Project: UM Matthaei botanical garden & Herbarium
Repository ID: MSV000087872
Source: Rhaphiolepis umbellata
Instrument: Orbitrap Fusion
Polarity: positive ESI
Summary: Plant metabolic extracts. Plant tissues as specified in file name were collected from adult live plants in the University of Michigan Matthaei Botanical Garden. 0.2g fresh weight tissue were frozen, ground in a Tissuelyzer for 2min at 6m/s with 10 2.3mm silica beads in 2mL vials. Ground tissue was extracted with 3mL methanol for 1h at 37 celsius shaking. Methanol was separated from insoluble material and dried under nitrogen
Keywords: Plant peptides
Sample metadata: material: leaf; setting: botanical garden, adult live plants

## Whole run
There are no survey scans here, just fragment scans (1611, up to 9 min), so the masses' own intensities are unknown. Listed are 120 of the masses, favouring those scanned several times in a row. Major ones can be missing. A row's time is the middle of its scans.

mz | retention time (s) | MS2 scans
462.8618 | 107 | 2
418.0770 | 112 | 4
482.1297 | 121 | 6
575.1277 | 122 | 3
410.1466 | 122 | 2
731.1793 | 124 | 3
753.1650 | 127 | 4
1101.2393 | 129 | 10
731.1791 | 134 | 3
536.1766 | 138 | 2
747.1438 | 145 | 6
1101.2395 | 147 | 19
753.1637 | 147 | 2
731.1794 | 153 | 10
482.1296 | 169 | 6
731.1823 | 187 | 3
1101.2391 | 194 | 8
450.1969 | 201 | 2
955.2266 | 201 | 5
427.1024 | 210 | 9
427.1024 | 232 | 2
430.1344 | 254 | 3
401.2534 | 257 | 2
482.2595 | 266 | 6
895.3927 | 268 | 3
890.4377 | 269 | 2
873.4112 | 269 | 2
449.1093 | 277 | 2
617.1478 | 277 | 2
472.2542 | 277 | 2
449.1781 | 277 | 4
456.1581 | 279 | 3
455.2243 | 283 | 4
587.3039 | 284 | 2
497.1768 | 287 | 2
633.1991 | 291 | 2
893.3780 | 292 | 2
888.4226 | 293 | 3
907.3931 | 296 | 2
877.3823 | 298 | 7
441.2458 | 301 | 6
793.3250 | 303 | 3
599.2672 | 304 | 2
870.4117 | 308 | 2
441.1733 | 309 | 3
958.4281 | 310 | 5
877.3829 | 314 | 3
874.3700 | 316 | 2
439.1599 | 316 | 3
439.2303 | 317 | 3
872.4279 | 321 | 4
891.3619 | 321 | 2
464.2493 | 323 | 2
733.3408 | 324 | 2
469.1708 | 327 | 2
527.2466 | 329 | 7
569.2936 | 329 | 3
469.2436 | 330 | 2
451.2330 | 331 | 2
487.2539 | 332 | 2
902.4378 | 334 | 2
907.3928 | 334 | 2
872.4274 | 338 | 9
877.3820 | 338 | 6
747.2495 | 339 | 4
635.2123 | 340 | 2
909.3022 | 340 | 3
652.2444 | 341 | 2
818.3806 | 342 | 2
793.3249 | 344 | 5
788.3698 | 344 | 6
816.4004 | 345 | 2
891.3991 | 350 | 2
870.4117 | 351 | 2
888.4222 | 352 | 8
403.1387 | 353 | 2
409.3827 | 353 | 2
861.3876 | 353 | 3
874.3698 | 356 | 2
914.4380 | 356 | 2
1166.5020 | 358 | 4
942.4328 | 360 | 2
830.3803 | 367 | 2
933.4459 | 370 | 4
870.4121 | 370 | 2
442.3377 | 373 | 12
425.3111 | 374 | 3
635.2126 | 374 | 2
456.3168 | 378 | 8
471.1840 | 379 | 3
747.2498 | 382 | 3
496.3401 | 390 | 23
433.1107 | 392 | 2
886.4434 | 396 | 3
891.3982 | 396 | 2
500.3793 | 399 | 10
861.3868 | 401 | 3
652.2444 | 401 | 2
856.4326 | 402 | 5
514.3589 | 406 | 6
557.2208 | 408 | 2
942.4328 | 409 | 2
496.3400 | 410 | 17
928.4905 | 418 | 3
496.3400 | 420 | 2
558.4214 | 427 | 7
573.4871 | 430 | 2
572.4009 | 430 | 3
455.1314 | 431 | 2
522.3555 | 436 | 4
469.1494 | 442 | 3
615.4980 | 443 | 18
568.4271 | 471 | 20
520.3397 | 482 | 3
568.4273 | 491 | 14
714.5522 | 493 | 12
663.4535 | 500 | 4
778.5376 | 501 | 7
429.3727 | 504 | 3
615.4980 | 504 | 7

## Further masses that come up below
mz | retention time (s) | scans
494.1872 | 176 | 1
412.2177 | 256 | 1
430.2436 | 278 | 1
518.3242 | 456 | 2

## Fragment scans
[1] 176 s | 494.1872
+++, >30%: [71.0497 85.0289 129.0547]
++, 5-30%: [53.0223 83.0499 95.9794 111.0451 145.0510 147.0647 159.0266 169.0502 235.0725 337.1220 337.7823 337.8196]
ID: [M+NH4]+ of C20H28O13; a weak lead is COc1cc(C(=O)O)ccc1OC1OC(CO)C(O)C(O)C1OC1OC(C)C(O)C(O)C1O or something close to it. (p = 0.52).
Assigned peaks: m/z 71.0497 C4H7O+ | m/z 83.0499 C5H7O+ | m/z 85.0289 C4H5O2+ | m/z 111.0451 C6H7O2+ | m/z 129.0547 C6H9O3+ | m/z 147.0647 C6H11O4+ | m/z 169.0502 C8H9O4+

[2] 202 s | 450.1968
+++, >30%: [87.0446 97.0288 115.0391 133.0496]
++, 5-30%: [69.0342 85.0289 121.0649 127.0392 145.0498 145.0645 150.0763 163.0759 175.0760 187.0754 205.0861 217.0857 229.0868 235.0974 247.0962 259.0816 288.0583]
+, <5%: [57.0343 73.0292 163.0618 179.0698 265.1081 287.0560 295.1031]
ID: osmanthuside H, OCC1(O)COC(OCC2OC(OCCc3ccc(O)cc3)C(O)C(O)C2O)C1O or a close isomer (C19H28O11, [M+NH4]+). (p = 0.92). Class: Phenols.
Assigned peaks: m/z 69.0342 C4H5O+ | m/z 85.0289 C4H5O2+ | m/z 87.0446 C4H7O2+ | m/z 97.0288 C5H5O2+ | m/z 115.0391 C5H7O3+ | m/z 121.0649 C8H9O+ | m/z 127.0392 C6H7O3+ | m/z 133.0496 C5H9O4+ | m/z 145.0498 C6H9O4+ | m/z 145.0645 C10H9O+ | m/z 150.0763 C5H12NO4+ | m/z 163.0759 C10H11O2+ | m/z 175.0760 C11H11O2+ | m/z 187.0754 C12H11O2+ | m/z 205.0861 C12H13O3+ | m/z 217.0857 C13H13O3+ | m/z 229.0868 C14H13O3+ | m/z 235.0974 C13H15O4+ | m/z 247.0962 C14H15O4+ | m/z 259.0816 C11H15O7+ | m/z 288.0583 C7H14NO11+ | m/z 295.1031 C11H19O9+

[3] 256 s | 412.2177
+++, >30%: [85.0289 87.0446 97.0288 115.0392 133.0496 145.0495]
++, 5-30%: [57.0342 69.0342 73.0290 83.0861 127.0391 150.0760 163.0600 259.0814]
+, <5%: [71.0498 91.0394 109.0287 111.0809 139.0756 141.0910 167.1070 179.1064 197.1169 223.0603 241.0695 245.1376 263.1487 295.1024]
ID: [M+NH4]+ of C17H30O10; a weak lead is CC(C)=CCCOC1OC(COC2OCC(O)(CO)C2O)C(O)C(O)C1O or something close to it. (p = 0.52).
Assigned peaks: m/z 57.0342 C3H5O+ | m/z 69.0342 C4H5O+ | m/z 73.0290 C3H5O2+ | m/z 83.0861 C6H11+ | m/z 85.0289 C4H5O2+ | m/z 87.0446 C4H7O2+ | m/z 91.0394 C3H7O3+ | m/z 97.0288 C5H5O2+ | m/z 115.0392 C5H7O3+ | m/z 127.0391 C6H7O3+ | m/z 133.0496 C5H9O4+ | m/z 141.0910 C8H13O2+ | m/z 145.0495 C6H9O4+ | m/z 150.0760 C5H12NO4+ | m/z 163.0600 C6H11O5+ | m/z 167.1070 C10H15O2+ | m/z 263.1487 C12H23O6+

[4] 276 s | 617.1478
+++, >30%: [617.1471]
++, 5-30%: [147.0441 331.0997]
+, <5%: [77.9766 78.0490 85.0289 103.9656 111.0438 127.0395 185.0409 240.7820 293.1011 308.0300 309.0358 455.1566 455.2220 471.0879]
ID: [M+Na]+ of C27H30O15; probably kaempferol-3-O-rutinoside, CC1OC(OCC2OC(Oc3c(-c4ccc(O)cc4)oc4cc(O)cc(O)c4c3=O)C(O)C(O)C2O)C(O)C(O)C1O or a near isomer. (p = 0.74).
Assigned peaks: m/z 85.0289 C4H5O2+ | m/z 127.0395 C6H7O3+ | m/z 147.0441 C9H7O2+ | m/z 331.0997 C12H20NaO9+ | m/z 455.1566 C21H27O11+ | m/z 617.1471 C27H30NaO15+ precursor
Candidates for C27H30O15 [M+Na]+, with the chance of each: kaempferol-3-O-rutinoside, CC1OC(OCC2OC(Oc3c(-c4ccc(O)cc4)oc4cc(O)cc(O)c4c3=O)C(O)C(O)C2O)C(O)C(O)C1O, p=0.47 | Kaempferol-7-O-neohesperidoside, CC1OC(OC2C(Oc3c(-c4ccc(O)cc4)oc4cc(O)cc(O)c4c3=O)OC(CO)C(O)C2O)C(O)C(O)C1O, p=0.08 | kaempfenol-3-rham(4)-gluc, CC1OC(OC2C(CO)OC(Oc3c(-c4ccc(O)cc4)oc4cc(O)cc(O)c4c3=O)C(O)C2O)C(O)C(O)C1O, p=0.04 | none of these, p=0.41

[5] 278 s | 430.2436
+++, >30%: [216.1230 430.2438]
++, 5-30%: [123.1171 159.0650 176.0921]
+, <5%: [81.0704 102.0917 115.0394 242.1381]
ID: [M+H]+ of C21H35NO8, probably COC(=O)CCC(=O)OCCN1C(C)(C)CC(OC(=O)CCC(=O)OC)CC1(C)C. (p = 0.77).
Assigned peaks: m/z 115.0394 C5H7O3+ from *C(=O)CCC(=O)OC | m/z 123.1171 C9H15+ | m/z 159.0650 C7H11O4+ from *CCOC(=O)CCC(=O)OC | m/z 176.0921 C7H14NO4+ | m/z 216.1230 C10H18NO4+ | m/z 430.2438 C21H36NO8+ precursor
Candidates for C21H35NO8 [M+H]+, with the chance of each: COC(=O)CCC(=O)OCCN1C(C)(C)CC(OC(=O)CCC(=O)OC)CC1(C)C, p=0.77 | none of these, p=0.23

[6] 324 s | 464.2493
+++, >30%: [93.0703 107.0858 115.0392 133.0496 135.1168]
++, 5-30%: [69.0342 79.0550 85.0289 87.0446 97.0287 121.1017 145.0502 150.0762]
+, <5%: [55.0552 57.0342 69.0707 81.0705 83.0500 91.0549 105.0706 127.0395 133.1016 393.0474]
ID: C21H34O10, [M+NH4]+: CC1(C)C2CC=C(COC3OC(COC4OCC(O)(CO)C4O)C(O)C(O)C3O)C1C2 or an isomer (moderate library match).
Assigned peaks: m/z 57.0342 C3H5O+ | m/z 69.0342 C4H5O+ | m/z 79.0550 C6H7+ | m/z 81.0705 C6H9+ | m/z 85.0289 C4H5O2+ | m/z 87.0446 C4H7O2+ | m/z 91.0549 C7H7+ | m/z 93.0703 C7H9+ | m/z 97.0287 C5H5O2+ | m/z 105.0706 C8H9+ | m/z 107.0858 C8H11+ | m/z 115.0392 C5H7O3+ | m/z 127.0395 C6H7O3+ | m/z 133.0496 C5H9O4+ | m/z 133.1016 C10H13+ | m/z 135.1168 C10H15+ | m/z 145.0502 C6H9O4+ | m/z 150.0762 C5H12NO4+

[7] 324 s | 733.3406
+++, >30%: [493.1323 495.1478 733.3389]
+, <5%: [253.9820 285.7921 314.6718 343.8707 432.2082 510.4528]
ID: [M+Na]+ of C36H54O14; a weak lead is Strophanthin K, COC1CC(OC2CCC3(C=O)C4CCC5(C)C(C6=CC(=O)OC6)CCC5(O)C4CCC3(O)C2)OC(C)C1OC1OC(CO)C(O)C(O)C1O or something close to it. (p = 0.52).
Assigned peaks: m/z 493.1323 C21H26NaO12+ | m/z 495.1478 C21H28NaO12+ | m/z 733.3389 C36H54NaO14+ precursor

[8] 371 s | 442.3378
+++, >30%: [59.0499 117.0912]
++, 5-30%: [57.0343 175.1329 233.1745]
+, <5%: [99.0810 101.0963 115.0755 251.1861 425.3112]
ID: [M+NH4]+ of C21H44O8, probably PPG (7), CC(O)COC(C)COC(C)COC(C)COC(C)COC(C)COC(C)CO. (p = 0.86). Class: Organooxygen compounds.
Assigned peaks: m/z 57.0343 C3H5O+ | m/z 59.0499 C3H7O+ | m/z 115.0755 C6H11O2+ | m/z 117.0912 C6H13O2+ | m/z 175.1329 C9H19O3+ | m/z 233.1745 C12H25O4+ | m/z 425.3112 C21H45O8+
Candidates for C21H44O8 [M+NH4]+, with the chance of each: PPG (7), CC(O)COC(C)COC(C)COC(C)COC(C)COC(C)COC(C)CO, p=0.86 | CC(O)COCC(C)OCC(C)OCC(C)OCC(C)OCC(C)OCC(C)O, p=0.03 | none of these, p=0.11

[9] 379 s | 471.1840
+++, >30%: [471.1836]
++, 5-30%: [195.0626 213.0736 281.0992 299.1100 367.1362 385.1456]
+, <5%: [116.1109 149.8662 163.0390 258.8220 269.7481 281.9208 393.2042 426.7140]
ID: [M+Na]+ of C20H32O11, probably CC(O)CC(=O)OC(C)CC(=O)OC(C)CC(=O)OC(C)CC(=O)OC(C)CC(=O)O. (p = 0.77).
Assigned peaks: m/z 163.0390 C9H7O3+ | m/z 195.0626 C8H12NaO4+ | m/z 213.0736 C8H14NaO5+ | m/z 281.0992 C12H18NaO6+ | m/z 299.1100 C12H20NaO7+ | m/z 367.1362 C16H24NaO8+ | m/z 471.1836 C20H32NaO11+ precursor
Candidates for C20H32O11 [M+Na]+, with the chance of each: CC(O)CC(=O)OC(C)CC(=O)OC(C)CC(=O)OC(C)CC(=O)OC(C)CC(=O)O, p=0.77 | none of these, p=0.23

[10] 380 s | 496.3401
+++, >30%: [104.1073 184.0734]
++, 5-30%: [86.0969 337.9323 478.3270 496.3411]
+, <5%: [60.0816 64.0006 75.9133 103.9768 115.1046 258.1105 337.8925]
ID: [M+H]+ of LPC 16:0, C24H50NO7P (rule-based lipid annotation).
Assigned peaks: m/z 86.0969 C5H12N+ | m/z 104.1073 C5H14NO+ | m/z 184.0734 C5H15NO4P+ | m/z 258.1105 C8H21NO6P+ | m/z 496.3411 C24H51NO7P+ precursor

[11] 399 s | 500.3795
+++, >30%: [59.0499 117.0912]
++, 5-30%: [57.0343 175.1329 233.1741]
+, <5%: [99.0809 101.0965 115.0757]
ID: [M+NH4]+ of C24H50O9, probably PPG (8), CC(O)COC(C)COC(C)COC(C)COC(C)COC(C)COC(C)COC(C)CO. (p = 0.72).
Assigned peaks: m/z 57.0343 C3H5O+ | m/z 59.0499 C3H7O+ | m/z 115.0757 C6H11O2+ | m/z 117.0912 C6H13O2+ | m/z 175.1329 C9H19O3+ | m/z 233.1741 C12H25O4+
Candidates for C24H50O9 [M+NH4]+, with the chance of each: PPG (8), CC(O)COC(C)COC(C)COC(C)COC(C)COC(C)COC(C)COC(C)CO, p=0.72 | CC(O)COC(C)COC(C)COC(C)COCC(C)OCC(C)OCC(C)OCC(C)O, p=0.06 | none of these, p=0.22

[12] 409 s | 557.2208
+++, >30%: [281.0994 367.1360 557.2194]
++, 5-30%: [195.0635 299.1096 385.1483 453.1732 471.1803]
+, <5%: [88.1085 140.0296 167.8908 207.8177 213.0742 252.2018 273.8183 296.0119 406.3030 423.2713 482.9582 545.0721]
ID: [M+Na]+ of C24H38O13, probably CC(O)CC(=O)OC(C)CC(=O)OC(C)CC(=O)OC(C)CC(=O)OC(C)CC(=O)OC(C)CC(=O)O. (p = 0.77). Class: Carboxylic acids and derivatives.
Assigned peaks: m/z 195.0635 C8H12NaO4+ | m/z 213.0742 C8H14NaO5+ | m/z 281.0994 C12H18NaO6+ | m/z 299.1096 C12H20NaO7+ | m/z 367.1360 C16H24NaO8+ | m/z 453.1732 C20H30NaO10+ | m/z 557.2194 C24H38NaO13+ precursor
Candidates for C24H38O13 [M+Na]+, with the chance of each: CC(O)CC(=O)OC(C)CC(=O)OC(C)CC(=O)OC(C)CC(=O)OC(C)CC(=O)OC(C)CC(=O)O, p=0.77 | none of these, p=0.23

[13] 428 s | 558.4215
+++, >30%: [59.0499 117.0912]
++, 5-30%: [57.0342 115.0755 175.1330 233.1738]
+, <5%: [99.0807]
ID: PPG (9), CC(O)COC(C)COC(C)COC(C)COC(C)COC(C)COC(C)COC(C)COC(C)CO; C27H56O10, [M+NH4]+. No standard was run. (p = 0.97). Class: Organooxygen compounds.
Assigned peaks: m/z 57.0342 C3H5O+ | m/z 59.0499 C3H7O+ | m/z 99.0807 C6H11O+ | m/z 115.0755 C6H11O2+ | m/z 117.0912 C6H13O2+ | m/z 175.1330 C9H19O3+
Candidates for C27H56O10 [M+NH4]+, with the chance of each: PPG (9), CC(O)COC(C)COC(C)COC(C)COC(C)COC(C)COC(C)COC(C)COC(C)CO, p=0.97 | none of these, p=0.03

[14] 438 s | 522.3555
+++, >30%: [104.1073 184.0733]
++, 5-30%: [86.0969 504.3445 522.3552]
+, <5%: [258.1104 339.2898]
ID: lysophosphatidylcholine; LPC 18:1; C26H52NO7P; [M+H]+.
Assigned peaks: m/z 86.0969 C5H12N+ | m/z 104.1073 C5H14NO+ | m/z 184.0733 C5H15NO4P+ | m/z 504.3445 C26H51NO6P+ | m/z 522.3552 C26H53NO7P+ precursor

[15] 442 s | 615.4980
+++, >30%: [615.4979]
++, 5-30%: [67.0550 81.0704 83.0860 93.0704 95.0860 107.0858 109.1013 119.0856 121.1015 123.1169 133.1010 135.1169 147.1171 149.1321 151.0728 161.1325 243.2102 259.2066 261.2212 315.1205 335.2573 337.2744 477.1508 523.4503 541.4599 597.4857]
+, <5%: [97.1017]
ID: Ion C39H67O5+, likely [M+H]+ of C39H66O5; structure open. (p = 0.95). Class: Glycerolipids.
Assigned peaks: m/z 67.0550 C5H7+ | m/z 81.0704 C6H9+ | m/z 83.0860 C6H11+ | m/z 93.0704 C7H9+ | m/z 95.0860 C7H11+ | m/z 97.1017 C7H13+ | m/z 107.0858 C8H11+ | m/z 109.1013 C8H13+ | m/z 119.0856 C9H11+ | m/z 121.1015 C9H13+ | m/z 123.1169 C9H15+ | m/z 133.1010 C10H13+ | m/z 135.1169 C10H15+ | m/z 147.1171 C11H15+ | m/z 149.1321 C11H17+ | m/z 161.1325 C12H17+ | m/z 243.2102 C18H27+ | m/z 259.2066 C18H27O+ | m/z 261.2212 C18H29O+ | m/z 335.2573 C21H35O3+ | m/z 337.2744 C21H37O3+ | m/z 523.4503 C36H59O2+ | m/z 615.4979 C39H67O5+ precursor

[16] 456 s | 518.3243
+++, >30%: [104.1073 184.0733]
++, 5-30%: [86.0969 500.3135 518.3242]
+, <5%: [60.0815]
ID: Fragments are those of a lysophosphatidylcholine. Mass fits LPC 18:3, C26H48NO7P, as [M+H]+.
Assigned peaks: m/z 86.0969 C5H12N+ | m/z 104.1073 C5H14NO+ | m/z 184.0733 C5H15NO4P+ | m/z 500.3135 C26H47NO6P+ | m/z 518.3242 C26H49NO7P+ precursor

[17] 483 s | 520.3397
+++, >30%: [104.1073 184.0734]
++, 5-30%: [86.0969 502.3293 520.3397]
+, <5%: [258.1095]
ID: lysophosphatidylcholine; LPC 18:2; C26H50NO7P; [M+H]+.
Assigned peaks: m/z 86.0969 C5H12N+ | m/z 104.1073 C5H14NO+ | m/z 184.0734 C5H15NO4P+ | m/z 502.3293 C26H49NO6P+ | m/z 520.3397 C26H51NO7P+ precursor

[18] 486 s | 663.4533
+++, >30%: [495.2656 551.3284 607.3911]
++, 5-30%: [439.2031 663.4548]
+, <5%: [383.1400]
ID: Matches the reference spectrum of Tris(2,4-di-tert-butylphenyl)phosphate. Formula C42H63O4P, ion [M+H]+, structure CC(C)(C)c1ccc(OP(=O)(Oc2ccc(C(C)(C)C)cc2C(C)(C)C)Oc2ccc(C(C)(C)C)cc2C(C)(C)C)c(C(C)(C)C)c1.
Assigned peaks: m/z 383.1400 C22H24O4P+ | m/z 439.2031 C26H32O4P+ | m/z 495.2656 C30H40O4P+ | m/z 551.3284 C34H48O4P+ | m/z 607.3911 C38H56O4P+ | m/z 663.4548 C42H64O4P+ precursor

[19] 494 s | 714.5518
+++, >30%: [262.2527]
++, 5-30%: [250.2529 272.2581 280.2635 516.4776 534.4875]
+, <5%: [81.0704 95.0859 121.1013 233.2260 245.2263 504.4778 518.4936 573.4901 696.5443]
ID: A weak lead: HexCer 34:2;O3, C40H75NO9, [M+H]+. (p = 0.63).
Assigned peaks: m/z 233.2260 C17H29+ | m/z 250.2529 C17H32N+ | m/z 262.2527 C18H32N+ | m/z 272.2581 C16H34NO2+ | m/z 280.2635 C18H34NO+ | m/z 504.4778 C33H62NO2+ | m/z 516.4776 C34H62NO2+ | m/z 518.4936 C34H64NO2+ | m/z 534.4875 C34H64NO3+ | m/z 573.4901 C37H65O4+

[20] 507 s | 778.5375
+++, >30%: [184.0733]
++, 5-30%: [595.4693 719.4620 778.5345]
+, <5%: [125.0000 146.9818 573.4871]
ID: [M+H]+ of PC 36:6, C44H76NO8P. (p = 0.98).
Assigned peaks: m/z 184.0733 C5H15NO4P+ | m/z 595.4693 C32H68O7P+ | m/z 778.5345 C44H77NO8P+ precursor

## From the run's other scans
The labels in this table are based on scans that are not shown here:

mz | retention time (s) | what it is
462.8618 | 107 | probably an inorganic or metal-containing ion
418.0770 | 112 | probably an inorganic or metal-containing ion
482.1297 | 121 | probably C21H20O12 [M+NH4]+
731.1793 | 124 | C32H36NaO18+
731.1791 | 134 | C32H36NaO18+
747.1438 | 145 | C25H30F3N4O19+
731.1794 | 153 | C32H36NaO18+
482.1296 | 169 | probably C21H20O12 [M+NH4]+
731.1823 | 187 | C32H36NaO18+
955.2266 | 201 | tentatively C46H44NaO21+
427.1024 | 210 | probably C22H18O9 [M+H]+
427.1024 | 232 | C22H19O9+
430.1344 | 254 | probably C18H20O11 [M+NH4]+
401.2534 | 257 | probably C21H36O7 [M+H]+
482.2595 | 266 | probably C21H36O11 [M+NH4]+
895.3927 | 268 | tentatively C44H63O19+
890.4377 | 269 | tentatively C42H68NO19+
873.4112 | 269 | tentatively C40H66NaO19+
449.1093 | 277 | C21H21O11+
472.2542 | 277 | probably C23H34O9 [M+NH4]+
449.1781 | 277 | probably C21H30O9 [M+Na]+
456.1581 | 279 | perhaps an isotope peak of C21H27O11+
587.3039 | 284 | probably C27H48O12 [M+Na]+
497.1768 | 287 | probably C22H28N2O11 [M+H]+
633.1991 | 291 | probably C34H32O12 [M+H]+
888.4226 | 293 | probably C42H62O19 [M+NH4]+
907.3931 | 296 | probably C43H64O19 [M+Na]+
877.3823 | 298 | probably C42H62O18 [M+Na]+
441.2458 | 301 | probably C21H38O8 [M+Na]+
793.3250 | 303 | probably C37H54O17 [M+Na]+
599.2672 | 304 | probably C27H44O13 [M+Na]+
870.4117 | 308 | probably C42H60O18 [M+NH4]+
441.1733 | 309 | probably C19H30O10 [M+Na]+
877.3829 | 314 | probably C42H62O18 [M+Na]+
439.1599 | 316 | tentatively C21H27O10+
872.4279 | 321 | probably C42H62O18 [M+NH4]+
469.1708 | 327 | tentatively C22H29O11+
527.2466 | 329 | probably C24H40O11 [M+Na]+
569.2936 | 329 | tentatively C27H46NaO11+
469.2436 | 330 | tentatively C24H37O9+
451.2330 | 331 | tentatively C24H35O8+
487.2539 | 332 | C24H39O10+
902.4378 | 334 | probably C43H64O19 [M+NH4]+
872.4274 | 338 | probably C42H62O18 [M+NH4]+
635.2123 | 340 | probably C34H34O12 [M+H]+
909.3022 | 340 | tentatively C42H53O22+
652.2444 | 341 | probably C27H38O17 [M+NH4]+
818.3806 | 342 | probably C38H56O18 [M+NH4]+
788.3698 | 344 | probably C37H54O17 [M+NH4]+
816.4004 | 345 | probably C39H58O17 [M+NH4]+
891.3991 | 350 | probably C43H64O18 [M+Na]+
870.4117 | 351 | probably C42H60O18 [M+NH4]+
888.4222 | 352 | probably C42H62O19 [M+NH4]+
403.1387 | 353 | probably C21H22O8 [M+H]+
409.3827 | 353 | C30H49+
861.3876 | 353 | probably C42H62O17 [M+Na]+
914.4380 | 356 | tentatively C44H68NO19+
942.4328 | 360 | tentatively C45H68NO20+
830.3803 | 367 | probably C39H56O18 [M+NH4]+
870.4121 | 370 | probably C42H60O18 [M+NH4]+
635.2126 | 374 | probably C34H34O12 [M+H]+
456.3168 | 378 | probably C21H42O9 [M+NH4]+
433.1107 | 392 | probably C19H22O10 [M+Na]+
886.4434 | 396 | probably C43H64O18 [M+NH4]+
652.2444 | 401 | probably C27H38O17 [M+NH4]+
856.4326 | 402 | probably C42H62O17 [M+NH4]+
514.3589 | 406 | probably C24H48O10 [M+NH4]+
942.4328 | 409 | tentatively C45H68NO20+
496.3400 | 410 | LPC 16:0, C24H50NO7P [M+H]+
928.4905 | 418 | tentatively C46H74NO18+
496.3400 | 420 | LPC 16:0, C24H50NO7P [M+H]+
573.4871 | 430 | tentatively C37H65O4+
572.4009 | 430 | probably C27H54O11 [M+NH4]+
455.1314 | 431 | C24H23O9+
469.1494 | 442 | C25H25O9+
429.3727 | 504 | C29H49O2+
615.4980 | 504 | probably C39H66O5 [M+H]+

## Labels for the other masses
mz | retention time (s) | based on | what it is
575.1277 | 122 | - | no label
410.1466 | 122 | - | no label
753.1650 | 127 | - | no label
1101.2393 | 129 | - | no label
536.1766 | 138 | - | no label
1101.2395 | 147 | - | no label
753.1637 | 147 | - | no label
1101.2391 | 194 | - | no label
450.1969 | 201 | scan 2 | osmanthuside H or an isomer, C19H28O11 [M+NH4]+
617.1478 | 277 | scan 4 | likely kaempferol-3-O-rutinoside or an isomer, C27H30O15 [M+Na]+
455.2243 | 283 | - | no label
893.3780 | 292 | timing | probably [M+Na]+ of the molecule that gives 888.4226 (C42H62O19)
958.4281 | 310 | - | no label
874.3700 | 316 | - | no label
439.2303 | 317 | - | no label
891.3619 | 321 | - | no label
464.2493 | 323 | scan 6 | tentatively CC1(C)C2CC=C(COC3OC(COC4OCC(O)(CO)C4O)C(O)C(O)C3O)C1C2 or an isomer, C21H34O10 [M+NH4]+
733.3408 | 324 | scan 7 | tentatively Strophanthin K or an isomer, C36H54O14 [M+Na]+
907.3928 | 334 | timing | probably [M+Na]+ of the molecule that gives 902.4378 (C43H64O19)
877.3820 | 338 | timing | probably [M+Na]+ of the molecule that gives 872.4274 (C42H62O18)
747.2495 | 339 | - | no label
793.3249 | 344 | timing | probably [M+Na]+ of the molecule that gives 788.3698 (C37H54O17)
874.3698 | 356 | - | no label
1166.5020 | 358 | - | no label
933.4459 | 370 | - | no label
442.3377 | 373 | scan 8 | likely PPG (7), C21H44O8 [M+NH4]+, usually a lab contaminant
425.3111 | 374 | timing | probably [M+H]+ of the molecule that gives 442.3377 (likely PPG (7)), usually a lab contaminant
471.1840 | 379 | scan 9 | likely CC(O)CC(=O)OC(C)CC(=O)OC(C)CC(=O)OC(C)CC(=O)OC(C)CC(=O)O, C20H32O11 [M+Na]+
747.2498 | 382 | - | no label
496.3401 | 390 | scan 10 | LPC 16:0, C24H50NO7P [M+H]+
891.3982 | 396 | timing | probably [M+Na]+ of the molecule that gives 886.4434 (C43H64O18)
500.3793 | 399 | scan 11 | likely PPG (8), C24H50O9 [M+NH4]+, usually a lab contaminant
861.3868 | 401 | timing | probably [M+Na]+ of the molecule that gives 856.4326 (C42H62O17)
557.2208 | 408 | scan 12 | likely CC(O)CC(=O)OC(C)CC(=O)OC(C)CC(=O)OC(C)CC(=O)OC(C)CC(=O)OC(C)CC(=O)O, C24H38O13 [M+Na]+, usually a lab contaminant
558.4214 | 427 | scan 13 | PPG (9), C27H56O10 [M+NH4]+, usually a lab contaminant
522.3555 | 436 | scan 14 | LPC 18:1, C26H52NO7P [M+H]+
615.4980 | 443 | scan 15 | probably C39H66O5 [M+H]+
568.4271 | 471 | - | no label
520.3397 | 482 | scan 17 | LPC 18:2, C26H50NO7P [M+H]+
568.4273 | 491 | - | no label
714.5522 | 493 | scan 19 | tentatively HexCer 34:2;O3, C40H75NO9 [M+H]+
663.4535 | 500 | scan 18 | putatively Tris(2,4-di-tert-butylphenyl)phosphate, C42H63O4P [M+H]+, usually a lab contaminant
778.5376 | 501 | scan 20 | PC 36:6, C44H76NO8P [M+H]+
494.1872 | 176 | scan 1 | tentatively COc1cc(C(=O)O)ccc1OC1OC(CO)C(O)C(O)C1OC1OC(C)C(O)C(O)C1O or an isomer, C20H28O13 [M+NH4]+
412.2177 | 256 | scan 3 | tentatively CC(C)=CCCOC1OC(COC2OCC(O)(CO)C2O)C(O)C(O)C1O or an isomer, C17H30O10 [M+NH4]+
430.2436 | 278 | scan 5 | likely COC(=O)CCC(=O)OCCN1C(C)(C)CC(OC(=O)CCC(=O)OC)CC1(C)C, C21H35NO8 [M+H]+, usually a lab contaminant
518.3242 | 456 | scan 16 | LPC 18:3, C26H48NO7P [M+H]+

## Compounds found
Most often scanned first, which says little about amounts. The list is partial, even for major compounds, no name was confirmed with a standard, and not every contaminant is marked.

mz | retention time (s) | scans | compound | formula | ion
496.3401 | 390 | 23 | LPC 16:0 | C24H50NO7P | [M+H]+
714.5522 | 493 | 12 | tentatively HexCer 34:2;O3 | C40H75NO9 | [M+H]+
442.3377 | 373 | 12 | likely PPG (7), usually a lab contaminant | C21H44O8 | [M+NH4]+
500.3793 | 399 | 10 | likely PPG (8), usually a lab contaminant | C24H50O9 | [M+NH4]+
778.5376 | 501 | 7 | PC 36:6 | C44H76NO8P | [M+H]+
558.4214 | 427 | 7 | PPG (9), usually a lab contaminant | C27H56O10 | [M+NH4]+
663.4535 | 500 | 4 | putatively Tris(2,4-di-tert-butylphenyl)phosphate, usually a lab contaminant | C42H63O4P | [M+H]+
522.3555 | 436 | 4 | LPC 18:1 | C26H52NO7P | [M+H]+
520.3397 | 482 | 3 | LPC 18:2 | C26H50NO7P | [M+H]+
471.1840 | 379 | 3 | likely CC(O)CC(=O)OC(C)CC(=O)OC(C)CC(=O)OC(C)CC(=O)OC(C)CC(=O)O | C20H32O11 | [M+Na]+
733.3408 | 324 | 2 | tentatively Strophanthin K or an isomer | C36H54O14 | [M+Na]+
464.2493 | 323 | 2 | tentatively CC1(C)C2CC=C(COC3OC(COC4OCC(O)(CO)C4O)C(O)C(O)C3O)C1C2 or an isomer | C21H34O10 | [M+NH4]+
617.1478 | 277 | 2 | likely kaempferol-3-O-rutinoside or an isomer | C27H30O15 | [M+Na]+
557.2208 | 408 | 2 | likely CC(O)CC(=O)OC(C)CC(=O)OC(C)CC(=O)OC(C)CC(=O)OC(C)CC(=O)OC(C)CC(=O)O, usually a lab contaminant | C24H38O13 | [M+Na]+
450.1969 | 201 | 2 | osmanthuside H or an isomer | C19H28O11 | [M+NH4]+
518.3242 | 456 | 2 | LPC 18:3 | C26H48NO7P | [M+H]+
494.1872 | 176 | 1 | tentatively COc1cc(C(=O)O)ccc1OC1OC(CO)C(O)C(O)C1OC1OC(C)C(O)C(O)C1O or an isomer | C20H28O13 | [M+NH4]+
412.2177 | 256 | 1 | tentatively CC(C)=CCCOC1OC(COC2OCC(O)(CO)C2O)C(O)C(O)C1O or an isomer | C17H30O10 | [M+NH4]+
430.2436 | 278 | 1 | likely COC(=O)CCC(=O)OCCN1C(C)(C)CC(OC(=O)CCC(=O)OC)CC1(C)C, usually a lab contaminant | C21H35NO8 | [M+H]+